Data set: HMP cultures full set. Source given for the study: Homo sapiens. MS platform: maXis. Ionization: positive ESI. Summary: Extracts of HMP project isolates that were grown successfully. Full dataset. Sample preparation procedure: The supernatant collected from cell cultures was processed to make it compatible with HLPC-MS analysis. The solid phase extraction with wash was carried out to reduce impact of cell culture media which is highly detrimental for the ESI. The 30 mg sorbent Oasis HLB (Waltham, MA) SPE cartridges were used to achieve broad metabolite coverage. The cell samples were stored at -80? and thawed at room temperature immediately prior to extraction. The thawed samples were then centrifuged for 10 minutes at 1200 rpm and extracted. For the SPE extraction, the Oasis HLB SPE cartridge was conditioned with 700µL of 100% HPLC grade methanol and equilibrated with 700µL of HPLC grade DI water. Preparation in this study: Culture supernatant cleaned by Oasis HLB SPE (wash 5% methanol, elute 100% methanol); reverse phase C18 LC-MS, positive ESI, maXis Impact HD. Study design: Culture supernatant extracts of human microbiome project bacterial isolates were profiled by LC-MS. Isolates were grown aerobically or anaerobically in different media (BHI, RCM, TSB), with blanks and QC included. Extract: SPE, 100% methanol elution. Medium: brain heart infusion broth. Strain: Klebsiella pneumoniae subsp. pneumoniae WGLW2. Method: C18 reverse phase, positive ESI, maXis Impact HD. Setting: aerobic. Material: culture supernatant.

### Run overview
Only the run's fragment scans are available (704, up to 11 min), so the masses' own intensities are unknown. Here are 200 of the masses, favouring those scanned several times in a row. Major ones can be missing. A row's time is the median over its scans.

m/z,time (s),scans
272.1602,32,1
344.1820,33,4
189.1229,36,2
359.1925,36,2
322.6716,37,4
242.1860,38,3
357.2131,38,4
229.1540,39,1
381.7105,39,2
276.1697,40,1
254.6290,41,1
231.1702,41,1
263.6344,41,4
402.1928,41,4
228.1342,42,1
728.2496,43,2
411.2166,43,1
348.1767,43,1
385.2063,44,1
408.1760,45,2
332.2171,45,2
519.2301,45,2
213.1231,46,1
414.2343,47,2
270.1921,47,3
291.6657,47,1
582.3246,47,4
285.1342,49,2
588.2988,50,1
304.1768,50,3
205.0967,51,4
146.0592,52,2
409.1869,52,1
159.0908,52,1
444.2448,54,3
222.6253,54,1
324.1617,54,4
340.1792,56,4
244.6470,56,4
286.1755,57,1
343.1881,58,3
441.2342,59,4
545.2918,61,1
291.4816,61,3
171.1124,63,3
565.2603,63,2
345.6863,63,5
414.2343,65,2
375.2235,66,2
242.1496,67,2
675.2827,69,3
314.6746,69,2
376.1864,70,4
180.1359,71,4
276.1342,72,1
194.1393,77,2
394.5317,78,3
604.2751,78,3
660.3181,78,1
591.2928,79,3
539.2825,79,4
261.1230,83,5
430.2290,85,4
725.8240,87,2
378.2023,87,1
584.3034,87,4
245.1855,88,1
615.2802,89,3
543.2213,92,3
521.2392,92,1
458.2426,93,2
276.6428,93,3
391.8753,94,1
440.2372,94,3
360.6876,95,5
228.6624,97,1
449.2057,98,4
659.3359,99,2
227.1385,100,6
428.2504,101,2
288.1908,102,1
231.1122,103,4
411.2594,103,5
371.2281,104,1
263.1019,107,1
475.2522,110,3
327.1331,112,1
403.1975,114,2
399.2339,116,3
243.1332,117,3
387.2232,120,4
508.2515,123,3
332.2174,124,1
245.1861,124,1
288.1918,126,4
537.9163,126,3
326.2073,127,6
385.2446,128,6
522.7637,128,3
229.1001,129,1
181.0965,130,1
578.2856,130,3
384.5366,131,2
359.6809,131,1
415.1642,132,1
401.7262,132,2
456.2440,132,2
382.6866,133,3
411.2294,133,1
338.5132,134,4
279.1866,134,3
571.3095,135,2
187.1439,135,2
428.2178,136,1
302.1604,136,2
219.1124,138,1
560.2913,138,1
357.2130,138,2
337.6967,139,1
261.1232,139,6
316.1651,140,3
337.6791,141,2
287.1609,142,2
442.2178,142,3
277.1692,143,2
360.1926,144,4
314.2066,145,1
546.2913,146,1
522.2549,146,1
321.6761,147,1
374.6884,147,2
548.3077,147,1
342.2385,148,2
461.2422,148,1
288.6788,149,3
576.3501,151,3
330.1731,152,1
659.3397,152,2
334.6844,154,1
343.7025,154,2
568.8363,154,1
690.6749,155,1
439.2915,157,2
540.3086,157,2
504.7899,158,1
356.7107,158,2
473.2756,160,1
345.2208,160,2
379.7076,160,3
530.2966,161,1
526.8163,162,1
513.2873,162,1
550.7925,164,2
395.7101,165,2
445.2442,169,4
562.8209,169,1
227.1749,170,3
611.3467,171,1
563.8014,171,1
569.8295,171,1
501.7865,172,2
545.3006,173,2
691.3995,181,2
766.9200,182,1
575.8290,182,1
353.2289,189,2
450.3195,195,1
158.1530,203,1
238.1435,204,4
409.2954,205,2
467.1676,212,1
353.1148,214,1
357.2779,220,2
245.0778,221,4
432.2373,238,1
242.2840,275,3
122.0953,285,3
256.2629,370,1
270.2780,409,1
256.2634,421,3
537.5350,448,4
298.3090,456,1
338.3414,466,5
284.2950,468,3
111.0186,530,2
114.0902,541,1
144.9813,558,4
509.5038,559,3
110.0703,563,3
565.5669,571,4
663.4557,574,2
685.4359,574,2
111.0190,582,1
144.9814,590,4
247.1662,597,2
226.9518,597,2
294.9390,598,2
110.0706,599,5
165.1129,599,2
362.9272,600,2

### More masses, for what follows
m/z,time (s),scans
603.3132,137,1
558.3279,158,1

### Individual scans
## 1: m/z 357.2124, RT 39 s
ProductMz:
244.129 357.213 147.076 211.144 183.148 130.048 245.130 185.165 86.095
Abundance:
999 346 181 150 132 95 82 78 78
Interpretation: Tentatively Ile-Pro-Gln, CCC(C)C(N)C(=O)N1CCCC1C(=O)NC(CCC(N)=O)C(=O)O or a related isomer (C16H28N4O5, [M+H]+).
Peaks:
- m/z 357.213 C16H29N4O5+ precursor
- m/z 244.129 C10H18N3O4+ loss of C6H11NO
- m/z 211.144 C11H19N2O2+ loss of C5H10N2O3
- m/z 185.165 C10H21N2O+ loss of C6H8N2O4
- m/z 183.148 C10H19N2O+ loss of C6H10N2O4
- m/z 147.076 C5H11N2O3+
- m/z 130.048 C5H8NO3+
- m/z 86.095 C5H12N+
Ranked candidates for C16H28N4O5 [M+H]+:
- Ile-Pro-Gln, CCC(C)C(N)C(=O)N1CCCC1C(=O)NC(CCC(N)=O)C(=O)O (26%)
- Leu-Pro-Gln, CC(C)CC(N)C(=O)N1CCCC1C(=O)NC(CCC(N)=O)C(=O)O (15%)
- something else (59%)

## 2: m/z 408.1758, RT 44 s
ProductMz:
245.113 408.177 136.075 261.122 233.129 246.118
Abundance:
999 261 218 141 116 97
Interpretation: [M+H]+ of C19H25N3O7; probably Tyr-Pro-Glu, NC(Cc1ccc(O)cc1)C(=O)N1CCCC1C(=O)NC(CCC(=O)O)C(=O)O or a near isomer. Likely class: Polypeptides.
Peaks:
- m/z 408.177 C19H26N3O7+ precursor
- m/z 261.122 C14H17N2O3+ loss of C5H9NO4
- m/z 245.113 C10H17N2O5+ loss of C9H9NO2
- m/z 233.129 C13H17N2O2+ loss of C6H9NO5
- m/z 136.075 C8H10NO+

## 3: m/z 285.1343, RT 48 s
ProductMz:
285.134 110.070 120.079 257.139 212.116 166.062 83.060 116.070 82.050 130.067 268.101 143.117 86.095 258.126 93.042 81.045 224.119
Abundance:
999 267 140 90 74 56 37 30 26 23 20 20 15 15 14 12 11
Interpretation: Tentatively CYCLO(-HIS-PHE), O=C1NC(Cc2cnc[nH]2)C(=O)NC1Cc1ccccc1 or a related isomer (C15H16N4O2, [M+H]+). Likely class: Carboxylic acids and derivatives.
Peaks:
- m/z 285.134 C15H17N4O2+ precursor
- m/z 257.139 C14H17N4O+ loss of CO
- m/z 212.116 C13H14N3+ loss of C2H3NO2
- m/z 120.079 C8H10N+ loss of C7H7N3O2
- m/z 116.070 C5H10NO2+ loss of C10H7N3
- m/z 110.070 C5H8N3+ loss of C10H9NO2
- m/z 86.095 C5H12N+ loss of C10H5N3O2
- m/z 83.060 C4H7N2+
- m/z 81.045 C4H5N2+

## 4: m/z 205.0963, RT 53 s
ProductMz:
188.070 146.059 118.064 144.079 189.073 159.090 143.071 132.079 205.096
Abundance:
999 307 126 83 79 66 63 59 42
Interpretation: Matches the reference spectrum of Tryptophan. Formula C11H12N2O2, ion [M+H]+, structure NC(Cc1c[nH]c2ccccc12)C(=O)O. Could also be O=C(O)CNCc1c[nH]c2ccccc12. Belongs to Organoheterocyclic compounds / Indoles and derivatives.
Peaks:
- m/z 205.096 C11H13N2O2+ precursor
- m/z 188.070 C11H10NO2+ loss of NH3
- m/z 159.090 C10H11N2+ loss of CH2O2
- m/z 146.059 C9H8NO+ loss of C2H5NO
- m/z 144.079 C10H10N+ loss of CH3NO2
- m/z 132.079 C9H10N+ loss of C2H3NO2
- m/z 118.064 C8H8N+ loss of C3H5NO2

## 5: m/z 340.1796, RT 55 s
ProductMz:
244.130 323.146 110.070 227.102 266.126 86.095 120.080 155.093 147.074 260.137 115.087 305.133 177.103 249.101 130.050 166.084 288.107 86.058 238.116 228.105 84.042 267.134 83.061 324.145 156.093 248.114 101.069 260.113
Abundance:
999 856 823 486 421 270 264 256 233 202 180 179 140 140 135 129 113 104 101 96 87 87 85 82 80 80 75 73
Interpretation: Tentatively Alogliptin, Cn1c(=O)cc(N2CCCC(N)C2)n(Cc2ccccc2C#N)c1=O or a related isomer (C18H21N5O2, [M+H]+). A better scan would help confirm this.
Peaks:
- m/z 324.145 C17H18N5O2+ loss of CH4
- m/z 323.146 C18H19N4O2+ loss of NH3
- m/z 266.126 C16H16N3O+ loss of C2H6N2O
- m/z 260.137 C14H18N3O2+ loss of C4H4N2
- m/z 260.113 C12H14N5O2+ loss of C6H8
- m/z 249.101 C16H13N2O+ loss of C2H9N3O
- m/z 248.114 C11H14N5O2+ loss of C7H8
- m/z 244.130 C13H16N4O+•
- m/z 166.084 C9H12NO2+ loss of C9H10N4
- m/z 120.080 C8H10N+
- m/z 115.087 C5H11N2O+
- m/z 110.070 C5H8N3+
- m/z 101.069 C4H9N2O+
- m/z 86.095 C5H12N+
- m/z 83.061 C4H7N2+
Ranked candidates for C18H21N5O2 [M+H]+:
- Alogliptin, Cn1c(=O)cc(N2CCCC(N)C2)n(Cc2ccccc2C#N)c1=O (36%)
- something else (64%)

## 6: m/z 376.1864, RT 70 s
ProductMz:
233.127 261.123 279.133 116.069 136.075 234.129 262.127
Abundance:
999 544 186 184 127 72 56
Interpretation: [M+H]+ of C19H25N3O5; probably Pro-Tyr-Pro, O=C(NC(Cc1ccc(O)cc1)C(=O)N1CCCC1C(=O)O)C1CCCN1 or a near isomer.
Peaks:
- m/z 279.133 C14H19N2O4+ loss of C5H7NO
- m/z 261.123 C14H17N2O3+ loss of C5H9NO2
- m/z 233.127 C13H17N2O2+ loss of C6H9NO3
- m/z 136.075 C8H10NO+
- m/z 116.069 C5H10NO2+

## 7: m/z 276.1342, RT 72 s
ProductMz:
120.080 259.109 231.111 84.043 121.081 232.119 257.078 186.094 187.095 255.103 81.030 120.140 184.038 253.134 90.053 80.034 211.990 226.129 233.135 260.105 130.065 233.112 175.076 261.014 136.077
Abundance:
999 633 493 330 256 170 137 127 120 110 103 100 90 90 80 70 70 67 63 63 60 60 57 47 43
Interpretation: [M+H]+ of C14H17N3O3; probably Cyclo(S-Phe-S-Gln), NC(=O)CCC1NC(=O)C(Cc2ccccc2)NC1=O or a near isomer. Likely class: Carboxylic acids and derivatives.
Peaks:
- m/z 232.119 C13H16N2O2+•
- m/z 231.111 C13H15N2O2+ loss of CH3NO
- m/z 184.038 C11H6NO2+
- m/z 130.065 C9H8N+ loss of C5H10N2O3
- m/z 120.080 C8H10N+ loss of C6H8N2O3
- m/z 84.043 C4H6NO+ loss of C10H12N2O2
- m/z 80.034 CH6NO3+ loss of C13H12N2

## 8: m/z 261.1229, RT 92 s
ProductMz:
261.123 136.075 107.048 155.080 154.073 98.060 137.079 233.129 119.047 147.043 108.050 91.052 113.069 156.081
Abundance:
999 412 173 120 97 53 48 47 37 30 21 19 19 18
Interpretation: Level 3: C14H16N2O3 | [M+H]+ | cyclo(tyrosyl-prolyl) or isomer | O=C1C(Cc2ccc(O)cc2)N=C(O)C2CCCN12. Class: Organic acids and derivatives / Carboxylic acids and derivatives.
Peaks:
- m/z 261.123 C14H17N2O3+ precursor
- m/z 233.129 C13H17N2O2+ loss of CO
- m/z 155.080 C7H11N2O2+ loss of C7H6O
- m/z 154.073 C7H10N2O2+•
- m/z 147.043 C9H7O2+ loss of C5H10N2O
- m/z 136.075 C8H10NO+ loss of C6H7NO2
- m/z 119.047 C8H7O+ loss of C6H10N2O2
- m/z 113.069 C5H9N2O+ loss of C9H8O2
- m/z 107.048 C7H7O+ loss of C7H10N2O2
- m/z 98.060 C5H8NO+ loss of C9H9NO2

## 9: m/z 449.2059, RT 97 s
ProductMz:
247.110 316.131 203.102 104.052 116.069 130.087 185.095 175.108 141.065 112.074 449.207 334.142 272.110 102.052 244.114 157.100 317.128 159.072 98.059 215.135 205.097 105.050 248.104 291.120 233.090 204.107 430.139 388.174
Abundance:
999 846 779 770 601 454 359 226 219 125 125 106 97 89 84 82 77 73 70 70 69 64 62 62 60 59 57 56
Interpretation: [M+H]+ of C18H32N4O7S; probably CSCCC(NC(=O)C(NC(=O)C(N)C(C)O)C(C)O)C(=O)N1CCCC1C(=O)O or a near isomer. Likely class: Carboxylic acids and derivatives.
Peaks:
- m/z 449.207 C18H33N4O7S+ precursor
- m/z 334.142 C13H24N3O5S+ loss of C5H9NO2
- m/z 316.131 C13H22N3O4S+ loss of C5H11NO3
- m/z 291.120 C16H19O5+
- m/z 248.104 C9H18N3O3S+
- m/z 247.110 C10H19N2O3S+
- m/z 233.090 C12H13N2O3+
- m/z 205.097 C11H13N2O2+
- m/z 203.102 C8H15N2O4+
- m/z 185.095 C13H13O+
- m/z 175.108 C7H15N2O3+
- m/z 157.100 C12H13+
- m/z 141.065 C6H9N2O2+
- m/z 116.069 C5H10NO2+
- m/z 112.074 C6H10NO+
- m/z 104.052 C4H10NS+
- m/z 98.059 C5H8NO+

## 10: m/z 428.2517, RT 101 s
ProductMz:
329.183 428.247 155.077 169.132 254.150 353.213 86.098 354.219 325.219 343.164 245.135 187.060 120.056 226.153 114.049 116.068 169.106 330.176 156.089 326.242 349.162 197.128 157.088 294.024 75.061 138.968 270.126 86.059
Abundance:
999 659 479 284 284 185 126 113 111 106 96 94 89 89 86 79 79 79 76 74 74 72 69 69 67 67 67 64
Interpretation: [M+H]+ of C19H33N5O6; probably CC(C)C(N)C(=O)N1CCCC1C(=O)NCC(=O)NC(C(=O)NCC(=O)O)C(C)C or a near isomer.
Peaks:
- m/z 428.247 C19H34N5O6+ precursor
- m/z 330.176 C13H24N5O5+ loss of C6H10O
- m/z 326.242 C17H32N3O3+ loss of C2H2N2O3
- m/z 226.153 C11H20N3O2+
- m/z 197.128 C10H17N2O2+
- m/z 169.132 C9H17N2O+
- m/z 86.059 C4H8NO+

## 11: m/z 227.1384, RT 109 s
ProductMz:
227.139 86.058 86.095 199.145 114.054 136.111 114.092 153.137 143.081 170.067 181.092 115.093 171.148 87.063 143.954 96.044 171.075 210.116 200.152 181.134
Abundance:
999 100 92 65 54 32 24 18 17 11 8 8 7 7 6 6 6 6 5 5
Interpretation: Neutral formula C11H18N2O3 ([M+H]+); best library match cyclo(L-Leu-L-4-Hyp), SMILES CC(C)CC1NC(=O)C2CC(O)CN2C1=O. Regioisomers cannot be ruled out by MS2. (Carboxylic acids and derivatives).
Peaks:
- m/z 227.139 C11H19N2O3+ precursor
- m/z 153.137 C9H17N2+ loss of C2H2O3
- m/z 143.081 C6H11N2O2+ loss of C5H8O
- m/z 136.111 C9H14N+ loss of C2H5NO3
- m/z 114.054 C5H8NO2+ loss of C6H11NO
- m/z 86.095 C5H12N+ loss of C6H7NO3
- m/z 86.058 C4H8NO+ loss of C7H11NO2

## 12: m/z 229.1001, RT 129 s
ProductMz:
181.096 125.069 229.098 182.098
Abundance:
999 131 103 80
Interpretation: Tentatively cyclo(methionylpropyl), CSCCC1NC(=O)C2CCCN2C1=O or a related isomer (C10H16N2O2S, [M+H]+).
Peaks:
- m/z 229.098 C10H17N2O2S+ precursor
- m/z 181.096 C9H13N2O2+ loss of CH4S
- m/z 125.069 C6H9N2O+ loss of C4H8OS

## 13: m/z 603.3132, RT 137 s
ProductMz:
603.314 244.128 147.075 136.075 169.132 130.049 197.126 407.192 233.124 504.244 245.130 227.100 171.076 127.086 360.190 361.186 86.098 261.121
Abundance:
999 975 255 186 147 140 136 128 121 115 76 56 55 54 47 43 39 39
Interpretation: [M+H]+ of C29H42N6O8; probably CC(C)C(N)C(=O)N1CCCC1C(=O)NC(Cc1ccc(O)cc1)C(=O)N1CCCC1C(=O)NC(CCC(N)=O)C(=O)O or a near isomer. Likely class: Polypeptides.
Peaks:
- m/z 603.314 C29H43N6O8+ precursor
- m/z 360.190 C19H26N3O4+
- m/z 261.121 C14H17N2O3+
- m/z 244.128 C10H18N3O4+
- m/z 233.124 C8H17N4O4+
- m/z 171.076 C7H11N2O3+
- m/z 169.132 C9H17N2O+
- m/z 147.075 C5H11N2O3+
- m/z 136.075 C8H10NO+
- m/z 130.049 C5H8NO3+
- m/z 127.086 C6H11N2O+

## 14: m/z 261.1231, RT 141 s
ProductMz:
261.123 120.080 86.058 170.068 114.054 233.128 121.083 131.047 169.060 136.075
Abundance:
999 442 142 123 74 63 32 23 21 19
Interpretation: C14H16N2O3, [M+H]+: cyclo(Phe-4-Hyp) or an isomer (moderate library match). O=C1NC(Cc2ccccc2)C(=O)N2CC(O)CC12. Class: Organic acids and derivatives / Carboxylic acids and derivatives.
Peaks:
- m/z 261.123 C14H17N2O3+ precursor
- m/z 233.128 C13H17N2O2+ loss of CO
- m/z 170.068 C7H10N2O3+•
- m/z 131.047 C9H7O+ loss of C5H10N2O2
- m/z 120.080 C8H10N+ loss of C6H7NO3
- m/z 114.054 C5H8NO2+ loss of C9H9NO

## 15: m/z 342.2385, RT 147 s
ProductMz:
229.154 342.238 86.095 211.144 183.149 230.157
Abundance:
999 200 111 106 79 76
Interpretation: C17H31N3O4, seen as [M+H]+. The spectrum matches diprotin A, CCC(C)C(N)C(=O)N1CCCC1C(=O)NC(C(=O)O)C(C)CC (MSI level 2). Isomers are not excluded. Class: Organic acids and derivatives > Carboxylic acids and derivatives.
Peaks:
- m/z 342.238 C17H32N3O4+ precursor
- m/z 229.154 C11H21N2O3+ loss of C6H11NO
- m/z 211.144 C11H19N2O2+ loss of C6H13NO2
- m/z 183.149 C10H19N2O+ loss of C7H13NO3
- m/z 86.095 C5H12N+

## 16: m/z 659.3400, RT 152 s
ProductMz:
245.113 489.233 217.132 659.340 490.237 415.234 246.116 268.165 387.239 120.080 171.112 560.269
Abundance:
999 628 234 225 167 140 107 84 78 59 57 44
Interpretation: [M+H]+ of C32H46N6O9; probably CC(NC(=O)C(N)C(C)C)C(=O)N1CCCC1C(=O)NC(Cc1ccccc1)C(=O)N1CCCC1C(=O)NC(CCC(=O)O)C(=O)O or a near isomer. Likely class: Carboxylic acids and derivatives.
Peaks:
- m/z 659.340 C32H47N6O9+ precursor
- m/z 560.269 C27H38N5O8+ loss of C5H9NO
- m/z 217.132 C13H17N2O+
- m/z 171.112 C8H15N2O2+
- m/z 120.080 C8H10N+

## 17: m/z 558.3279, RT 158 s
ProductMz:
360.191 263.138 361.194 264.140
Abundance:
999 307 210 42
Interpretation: [M+H]+ of C29H43N5O6; probably CC(C)C(N)C(=O)NC(C(=O)N1CCCC1C(=O)N1CCCC1C(=O)NC(Cc1ccccc1)C(=O)O)C(C)C or a near isomer. Likely class: Polypeptides.
Peaks:
- m/z 360.191 C19H26N3O4+ loss of C10H18N2O2
- m/z 263.138 C14H19N2O3+

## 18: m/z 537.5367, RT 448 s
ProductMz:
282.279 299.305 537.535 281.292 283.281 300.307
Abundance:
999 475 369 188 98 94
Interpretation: Tentatively N-[2-(hexadecanoylamino)ethyl]hexadecanamide, CCCCCCCCCCCCCCCC(=O)NCCNC(=O)CCCCCCCCCCCCCCC or a related isomer (C34H68N2O2, [M+H]+). Likely class: Fatty Acyls.
Peaks:
- m/z 537.535 C34H69N2O2+ precursor
- m/z 299.305 C18H39N2O+
- m/z 282.279 C18H36NO+
- m/z 281.292 C18H37N2+

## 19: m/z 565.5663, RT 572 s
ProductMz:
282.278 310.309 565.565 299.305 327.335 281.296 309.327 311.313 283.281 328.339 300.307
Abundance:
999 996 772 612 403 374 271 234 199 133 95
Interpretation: [M+H]+ of C36H72N2O2; probably N-[2-(hexadecanoylamino)ethyl]octadecanamide, CCCCCCCCCCCCCCCCCC(=O)NCCNC(=O)CCCCCCCCCCCCCCC or a near isomer. Likely class: Fatty Acyls. A better scan would help confirm this.
Peaks:
- m/z 565.565 C36H73N2O2+ precursor
- m/z 327.335 C20H43N2O+
- m/z 310.309 C20H40NO+
- m/z 299.305 C18H39N2O+
- m/z 282.278 C18H36NO+

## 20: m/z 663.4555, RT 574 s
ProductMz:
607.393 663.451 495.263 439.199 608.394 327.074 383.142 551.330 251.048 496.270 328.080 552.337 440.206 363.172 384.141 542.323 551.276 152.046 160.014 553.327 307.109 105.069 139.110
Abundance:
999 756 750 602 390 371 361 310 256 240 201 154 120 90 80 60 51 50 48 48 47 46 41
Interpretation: Likely Tris(2,4-di-tert-butylphenyl)phosphate, CC(C)(C)c1ccc(OP(=O)(Oc2ccc(C(C)(C)C)cc2C(C)(C)C)Oc2ccc(C(C)(C)C)cc2C(C)(C)C)c(C(C)(C)C)c1 (C42H63O4P, [M+H]+). Likely class: Organic phosphoric acids and derivatives.
Peaks:
- m/z 663.451 C42H64O4P+ precursor
- m/z 552.337 C34H49O4P+•
- m/z 496.270 C30H41O4P+•
- m/z 495.263 C30H40O4P+ loss of C12H24
- m/z 440.206 C26H33O4P+•
- m/z 439.199 C26H32O4P+
- m/z 327.074 C18H16O4P+
- m/z 139.110 C9H15O+
- m/z 105.069 C8H9+
Ranked candidates for C42H63O4P [M+H]+:
- Tris(2,4-di-tert-butylphenyl)phosphate, CC(C)(C)c1ccc(OP(=O)(Oc2ccc(C(C)(C)C)cc2C(C)(C)C)Oc2ccc(C(C)(C)C)cc2C(C)(C)C)c(C(C)(C)C)c1 (78%)
- something else (22%)

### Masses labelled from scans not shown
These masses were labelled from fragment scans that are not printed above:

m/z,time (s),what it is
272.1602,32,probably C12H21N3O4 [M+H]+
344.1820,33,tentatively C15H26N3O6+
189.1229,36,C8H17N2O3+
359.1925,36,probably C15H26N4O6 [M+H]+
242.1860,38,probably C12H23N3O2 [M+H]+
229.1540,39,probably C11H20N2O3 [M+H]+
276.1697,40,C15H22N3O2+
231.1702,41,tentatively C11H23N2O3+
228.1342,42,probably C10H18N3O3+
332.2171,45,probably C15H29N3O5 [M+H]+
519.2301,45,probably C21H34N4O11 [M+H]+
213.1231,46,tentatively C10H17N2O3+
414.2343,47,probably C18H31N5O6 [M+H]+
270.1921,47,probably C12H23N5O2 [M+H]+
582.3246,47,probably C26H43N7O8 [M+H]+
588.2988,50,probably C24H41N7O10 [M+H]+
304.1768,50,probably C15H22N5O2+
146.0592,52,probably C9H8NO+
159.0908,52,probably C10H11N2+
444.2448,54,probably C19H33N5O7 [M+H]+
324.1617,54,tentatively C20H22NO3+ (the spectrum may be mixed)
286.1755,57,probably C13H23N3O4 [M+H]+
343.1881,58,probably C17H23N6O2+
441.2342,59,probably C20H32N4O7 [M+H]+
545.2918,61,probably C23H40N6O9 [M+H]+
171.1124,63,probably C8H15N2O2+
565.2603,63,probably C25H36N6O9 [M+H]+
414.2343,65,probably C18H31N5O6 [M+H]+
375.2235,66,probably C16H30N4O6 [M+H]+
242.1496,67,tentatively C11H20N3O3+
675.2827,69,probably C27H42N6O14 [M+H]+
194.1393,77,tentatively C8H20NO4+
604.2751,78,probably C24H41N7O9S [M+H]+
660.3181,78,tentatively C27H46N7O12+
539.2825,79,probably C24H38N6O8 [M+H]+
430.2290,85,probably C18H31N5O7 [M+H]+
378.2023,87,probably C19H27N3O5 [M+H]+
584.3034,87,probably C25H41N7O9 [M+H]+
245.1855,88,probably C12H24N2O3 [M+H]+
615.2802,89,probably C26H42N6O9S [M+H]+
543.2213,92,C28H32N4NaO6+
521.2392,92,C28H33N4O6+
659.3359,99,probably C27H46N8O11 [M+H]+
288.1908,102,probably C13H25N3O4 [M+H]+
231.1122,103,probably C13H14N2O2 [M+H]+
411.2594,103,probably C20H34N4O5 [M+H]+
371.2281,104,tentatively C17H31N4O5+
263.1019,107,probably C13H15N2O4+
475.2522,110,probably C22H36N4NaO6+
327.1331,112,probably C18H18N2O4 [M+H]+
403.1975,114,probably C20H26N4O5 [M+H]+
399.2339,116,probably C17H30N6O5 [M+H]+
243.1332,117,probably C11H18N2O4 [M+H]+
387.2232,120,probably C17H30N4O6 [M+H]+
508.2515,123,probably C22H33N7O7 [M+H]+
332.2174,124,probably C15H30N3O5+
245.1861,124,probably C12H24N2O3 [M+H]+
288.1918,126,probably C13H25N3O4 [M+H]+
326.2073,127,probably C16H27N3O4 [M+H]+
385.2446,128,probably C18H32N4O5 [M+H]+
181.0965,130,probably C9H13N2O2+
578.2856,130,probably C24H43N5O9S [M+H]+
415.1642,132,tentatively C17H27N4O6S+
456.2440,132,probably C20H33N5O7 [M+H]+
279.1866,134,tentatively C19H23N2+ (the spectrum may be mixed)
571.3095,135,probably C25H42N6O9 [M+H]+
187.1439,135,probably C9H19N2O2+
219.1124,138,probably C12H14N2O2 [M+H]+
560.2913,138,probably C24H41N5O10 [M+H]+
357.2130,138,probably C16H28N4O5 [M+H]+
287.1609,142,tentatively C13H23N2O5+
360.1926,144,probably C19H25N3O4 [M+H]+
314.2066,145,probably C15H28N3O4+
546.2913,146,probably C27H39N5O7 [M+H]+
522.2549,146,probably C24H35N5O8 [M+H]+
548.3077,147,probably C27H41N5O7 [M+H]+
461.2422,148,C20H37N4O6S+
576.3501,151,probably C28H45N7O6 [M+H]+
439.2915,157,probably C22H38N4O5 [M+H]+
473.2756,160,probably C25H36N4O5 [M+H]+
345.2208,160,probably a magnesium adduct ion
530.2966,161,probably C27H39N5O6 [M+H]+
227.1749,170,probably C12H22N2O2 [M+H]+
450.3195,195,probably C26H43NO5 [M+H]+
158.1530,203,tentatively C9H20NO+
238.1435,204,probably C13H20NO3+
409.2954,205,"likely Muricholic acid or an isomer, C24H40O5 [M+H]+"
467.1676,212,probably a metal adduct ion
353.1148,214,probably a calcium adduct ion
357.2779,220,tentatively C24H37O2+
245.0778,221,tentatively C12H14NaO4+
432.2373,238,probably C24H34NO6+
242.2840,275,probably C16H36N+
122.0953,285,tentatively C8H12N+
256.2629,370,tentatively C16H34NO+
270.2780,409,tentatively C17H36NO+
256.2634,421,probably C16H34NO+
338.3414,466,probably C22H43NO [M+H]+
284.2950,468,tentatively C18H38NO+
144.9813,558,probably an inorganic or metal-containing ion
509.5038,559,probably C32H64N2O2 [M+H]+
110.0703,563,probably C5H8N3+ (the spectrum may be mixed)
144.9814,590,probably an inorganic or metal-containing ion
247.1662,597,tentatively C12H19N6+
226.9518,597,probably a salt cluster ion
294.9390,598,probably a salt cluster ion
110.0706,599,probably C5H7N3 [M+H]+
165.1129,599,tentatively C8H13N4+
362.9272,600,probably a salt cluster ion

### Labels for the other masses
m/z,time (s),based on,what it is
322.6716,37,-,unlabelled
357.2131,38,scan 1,"tentatively Ile-Pro-Gln or an isomer, C16H28N4O5 [M+H]+"
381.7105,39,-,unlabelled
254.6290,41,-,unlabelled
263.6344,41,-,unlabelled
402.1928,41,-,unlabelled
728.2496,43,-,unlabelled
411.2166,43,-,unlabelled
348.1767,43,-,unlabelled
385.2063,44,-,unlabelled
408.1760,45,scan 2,"likely Tyr-Pro-Glu or an isomer, C19H25N3O7 [M+H]+"
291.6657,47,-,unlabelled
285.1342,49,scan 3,"tentatively CYCLO(-HIS-PHE) or an isomer, C15H16N4O2 [M+H]+"
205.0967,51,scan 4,"putatively Tryptophan or an isomer, C11H12N2O2 [M+H]+"
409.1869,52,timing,probably [2M+H]+ of the molecule that gives 205.0967 (putatively Tryptophan or an isomer)
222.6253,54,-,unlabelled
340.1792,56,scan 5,"tentatively Alogliptin or an isomer, C18H21N5O2 [M+H]+"
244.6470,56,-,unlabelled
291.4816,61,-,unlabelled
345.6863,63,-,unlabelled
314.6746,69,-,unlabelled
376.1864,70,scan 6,"likely Pro-Tyr-Pro or an isomer, C19H25N3O5 [M+H]+"
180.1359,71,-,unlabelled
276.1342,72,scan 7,"likely Cyclo(S-Phe-S-Gln) or an isomer, C14H17N3O3 [M+H]+"
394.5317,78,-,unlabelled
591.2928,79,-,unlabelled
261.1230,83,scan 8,"tentatively cyclo(tyrosyl-prolyl) or an isomer, C14H16N2O3 [M+H]+"
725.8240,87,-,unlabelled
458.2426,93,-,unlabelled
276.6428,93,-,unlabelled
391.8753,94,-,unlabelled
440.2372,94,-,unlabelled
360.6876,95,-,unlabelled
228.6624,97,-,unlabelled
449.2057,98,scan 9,"likely CSCCC(NC(=O)C(NC(=O)C(N)C(C)O)C(C)O)C(=O)N1CCCC1C(=O)O or an isomer, C18H32N4O7S [M+H]+"
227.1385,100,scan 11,"putatively cyclo(L-Leu-L-4-Hyp) or an isomer, C11H18N2O3 [M+H]+"
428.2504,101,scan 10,"likely CC(C)C(N)C(=O)N1CCCC1C(=O)NCC(=O)NC(C(=O)NCC(=O)O)C(C)C or an isomer, C19H33N5O6 [M+H]+"
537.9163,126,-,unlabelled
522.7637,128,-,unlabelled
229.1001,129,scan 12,"tentatively cyclo(methionylpropyl) or an isomer, C10H16N2O2S [M+H]+"
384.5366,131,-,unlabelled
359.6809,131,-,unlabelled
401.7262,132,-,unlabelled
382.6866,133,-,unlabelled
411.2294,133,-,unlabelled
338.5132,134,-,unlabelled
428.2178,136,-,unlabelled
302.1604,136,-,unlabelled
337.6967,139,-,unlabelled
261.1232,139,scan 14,"tentatively cyclo(Phe-4-Hyp) or an isomer, C14H16N2O3 [M+H]+"
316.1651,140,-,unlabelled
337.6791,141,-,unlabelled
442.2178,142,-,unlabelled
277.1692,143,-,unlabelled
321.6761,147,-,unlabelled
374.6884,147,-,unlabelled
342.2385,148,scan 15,"putatively diprotin A or an isomer, C17H31N3O4 [M+H]+"
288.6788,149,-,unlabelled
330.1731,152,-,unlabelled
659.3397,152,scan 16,"likely CC(NC(=O)C(N)C(C)C)C(=O)N1CCCC1C(=O)NC(Cc1ccccc1)C(=O)N1CCCC1C(=O)NC(CCC(=O)O)C(=O)O or an isomer, C32H46N6O9 [M+H]+"
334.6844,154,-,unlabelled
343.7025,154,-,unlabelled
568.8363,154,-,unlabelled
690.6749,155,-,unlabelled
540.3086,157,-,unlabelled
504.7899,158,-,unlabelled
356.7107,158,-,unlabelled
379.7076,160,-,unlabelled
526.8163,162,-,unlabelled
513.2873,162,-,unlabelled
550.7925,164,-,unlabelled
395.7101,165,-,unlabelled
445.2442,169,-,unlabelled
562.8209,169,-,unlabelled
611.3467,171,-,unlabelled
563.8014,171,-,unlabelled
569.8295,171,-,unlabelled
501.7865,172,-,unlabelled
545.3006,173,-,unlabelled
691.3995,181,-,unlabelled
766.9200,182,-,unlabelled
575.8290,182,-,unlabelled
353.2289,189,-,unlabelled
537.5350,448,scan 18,"tentatively N-[2-(hexadecanoylamino)ethyl]hexadecanamide or an isomer, C34H68N2O2 [M+H]+, usually a lab contaminant"
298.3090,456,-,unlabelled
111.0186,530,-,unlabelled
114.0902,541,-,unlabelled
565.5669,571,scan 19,"likely N-[2-(hexadecanoylamino)ethyl]octadecanamide or an isomer, C36H72N2O2 [M+H]+, usually a lab contaminant"
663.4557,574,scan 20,"likely Tris(2,4-di-tert-butylphenyl)phosphate, C42H63O4P [M+H]+, usually a lab contaminant"
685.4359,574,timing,"probably [M+Na]+ of the molecule that gives 663.4557 (likely Tris(2,4-di-tert-butylphenyl)phosphate), usually a lab contaminant"
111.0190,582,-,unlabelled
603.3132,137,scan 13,"likely CC(C)C(N)C(=O)N1CCCC1C(=O)NC(Cc1ccc(O)cc1)C(=O)N1CCCC1C(=O)NC(CCC(N)=O)C(=O)O or an isomer, C29H42N6O8 [M+H]+"
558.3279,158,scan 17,"likely CC(C)C(N)C(=O)NC(C(=O)N1CCCC1C(=O)N1CCCC1C(=O)NC(Cc1ccccc1)C(=O)O)C(C)C or an isomer, C29H43N5O6 [M+H]+"

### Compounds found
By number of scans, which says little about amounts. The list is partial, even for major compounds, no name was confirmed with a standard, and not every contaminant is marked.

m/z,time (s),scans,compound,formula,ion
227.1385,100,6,putatively cyclo(L-Leu-L-4-Hyp) or an isomer,C11H18N2O3,[M+H]+
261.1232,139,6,tentatively cyclo(Phe-4-Hyp) or an isomer,C14H16N2O3,[M+H]+
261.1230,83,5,tentatively cyclo(tyrosyl-prolyl) or an isomer,C14H16N2O3,[M+H]+
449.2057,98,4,likely CSCCC(NC(=O)C(NC(=O)C(N)C(C)O)C(C)O)C(=O)N1CCCC1C(=O)O or an isomer,C18H32N4O7S,[M+H]+
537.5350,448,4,"tentatively N-[2-(hexadecanoylamino)ethyl]hexadecanamide or an isomer, usually a lab contaminant",C34H68N2O2,[M+H]+
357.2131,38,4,tentatively Ile-Pro-Gln or an isomer,C16H28N4O5,[M+H]+
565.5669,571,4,"likely N-[2-(hexadecanoylamino)ethyl]octadecanamide or an isomer, usually a lab contaminant",C36H72N2O2,[M+H]+
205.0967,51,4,putatively Tryptophan or an isomer,C11H12N2O2,[M+H]+
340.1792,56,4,tentatively Alogliptin or an isomer,C18H21N5O2,[M+H]+
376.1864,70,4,likely Pro-Tyr-Pro or an isomer,C19H25N3O5,[M+H]+
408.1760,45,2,likely Tyr-Pro-Glu or an isomer,C19H25N3O7,[M+H]+
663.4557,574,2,"likely Tris(2,4-di-tert-butylphenyl)phosphate, usually a lab contaminant",C42H63O4P,[M+H]+
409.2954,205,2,likely Muricholic acid or an isomer,C24H40O5,[M+H]+
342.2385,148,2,putatively diprotin A or an isomer,C17H31N3O4,[M+H]+
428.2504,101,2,likely CC(C)C(N)C(=O)N1CCCC1C(=O)NCC(=O)NC(C(=O)NCC(=O)O)C(C)C or an isomer,C19H33N5O6,[M+H]+
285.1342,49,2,tentatively CYCLO(-HIS-PHE) or an isomer,C15H16N4O2,[M+H]+
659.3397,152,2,likely CC(NC(=O)C(N)C(C)C)C(=O)N1CCCC1C(=O)NC(Cc1ccccc1)C(=O)N1CCCC1C(=O)NC(CCC(=O)O)C(=O)O or an isomer,C32H46N6O9,[M+H]+
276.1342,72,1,likely Cyclo(S-Phe-S-Gln) or an isomer,C14H17N3O3,[M+H]+
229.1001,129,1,tentatively cyclo(methionylpropyl) or an isomer,C10H16N2O2S,[M+H]+
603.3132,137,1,likely CC(C)C(N)C(=O)N1CCCC1C(=O)NC(Cc1ccc(O)cc1)C(=O)N1CCCC1C(=O)NC(CCC(N)=O)C(=O)O or an isomer,C29H42N6O8,[M+H]+
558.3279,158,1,likely CC(C)C(N)C(=O)NC(C(=O)N1CCCC1C(=O)N1CCCC1C(=O)NC(Cc1ccccc1)C(=O)O)C(C)C or an isomer,C29H43N5O6,[M+H]+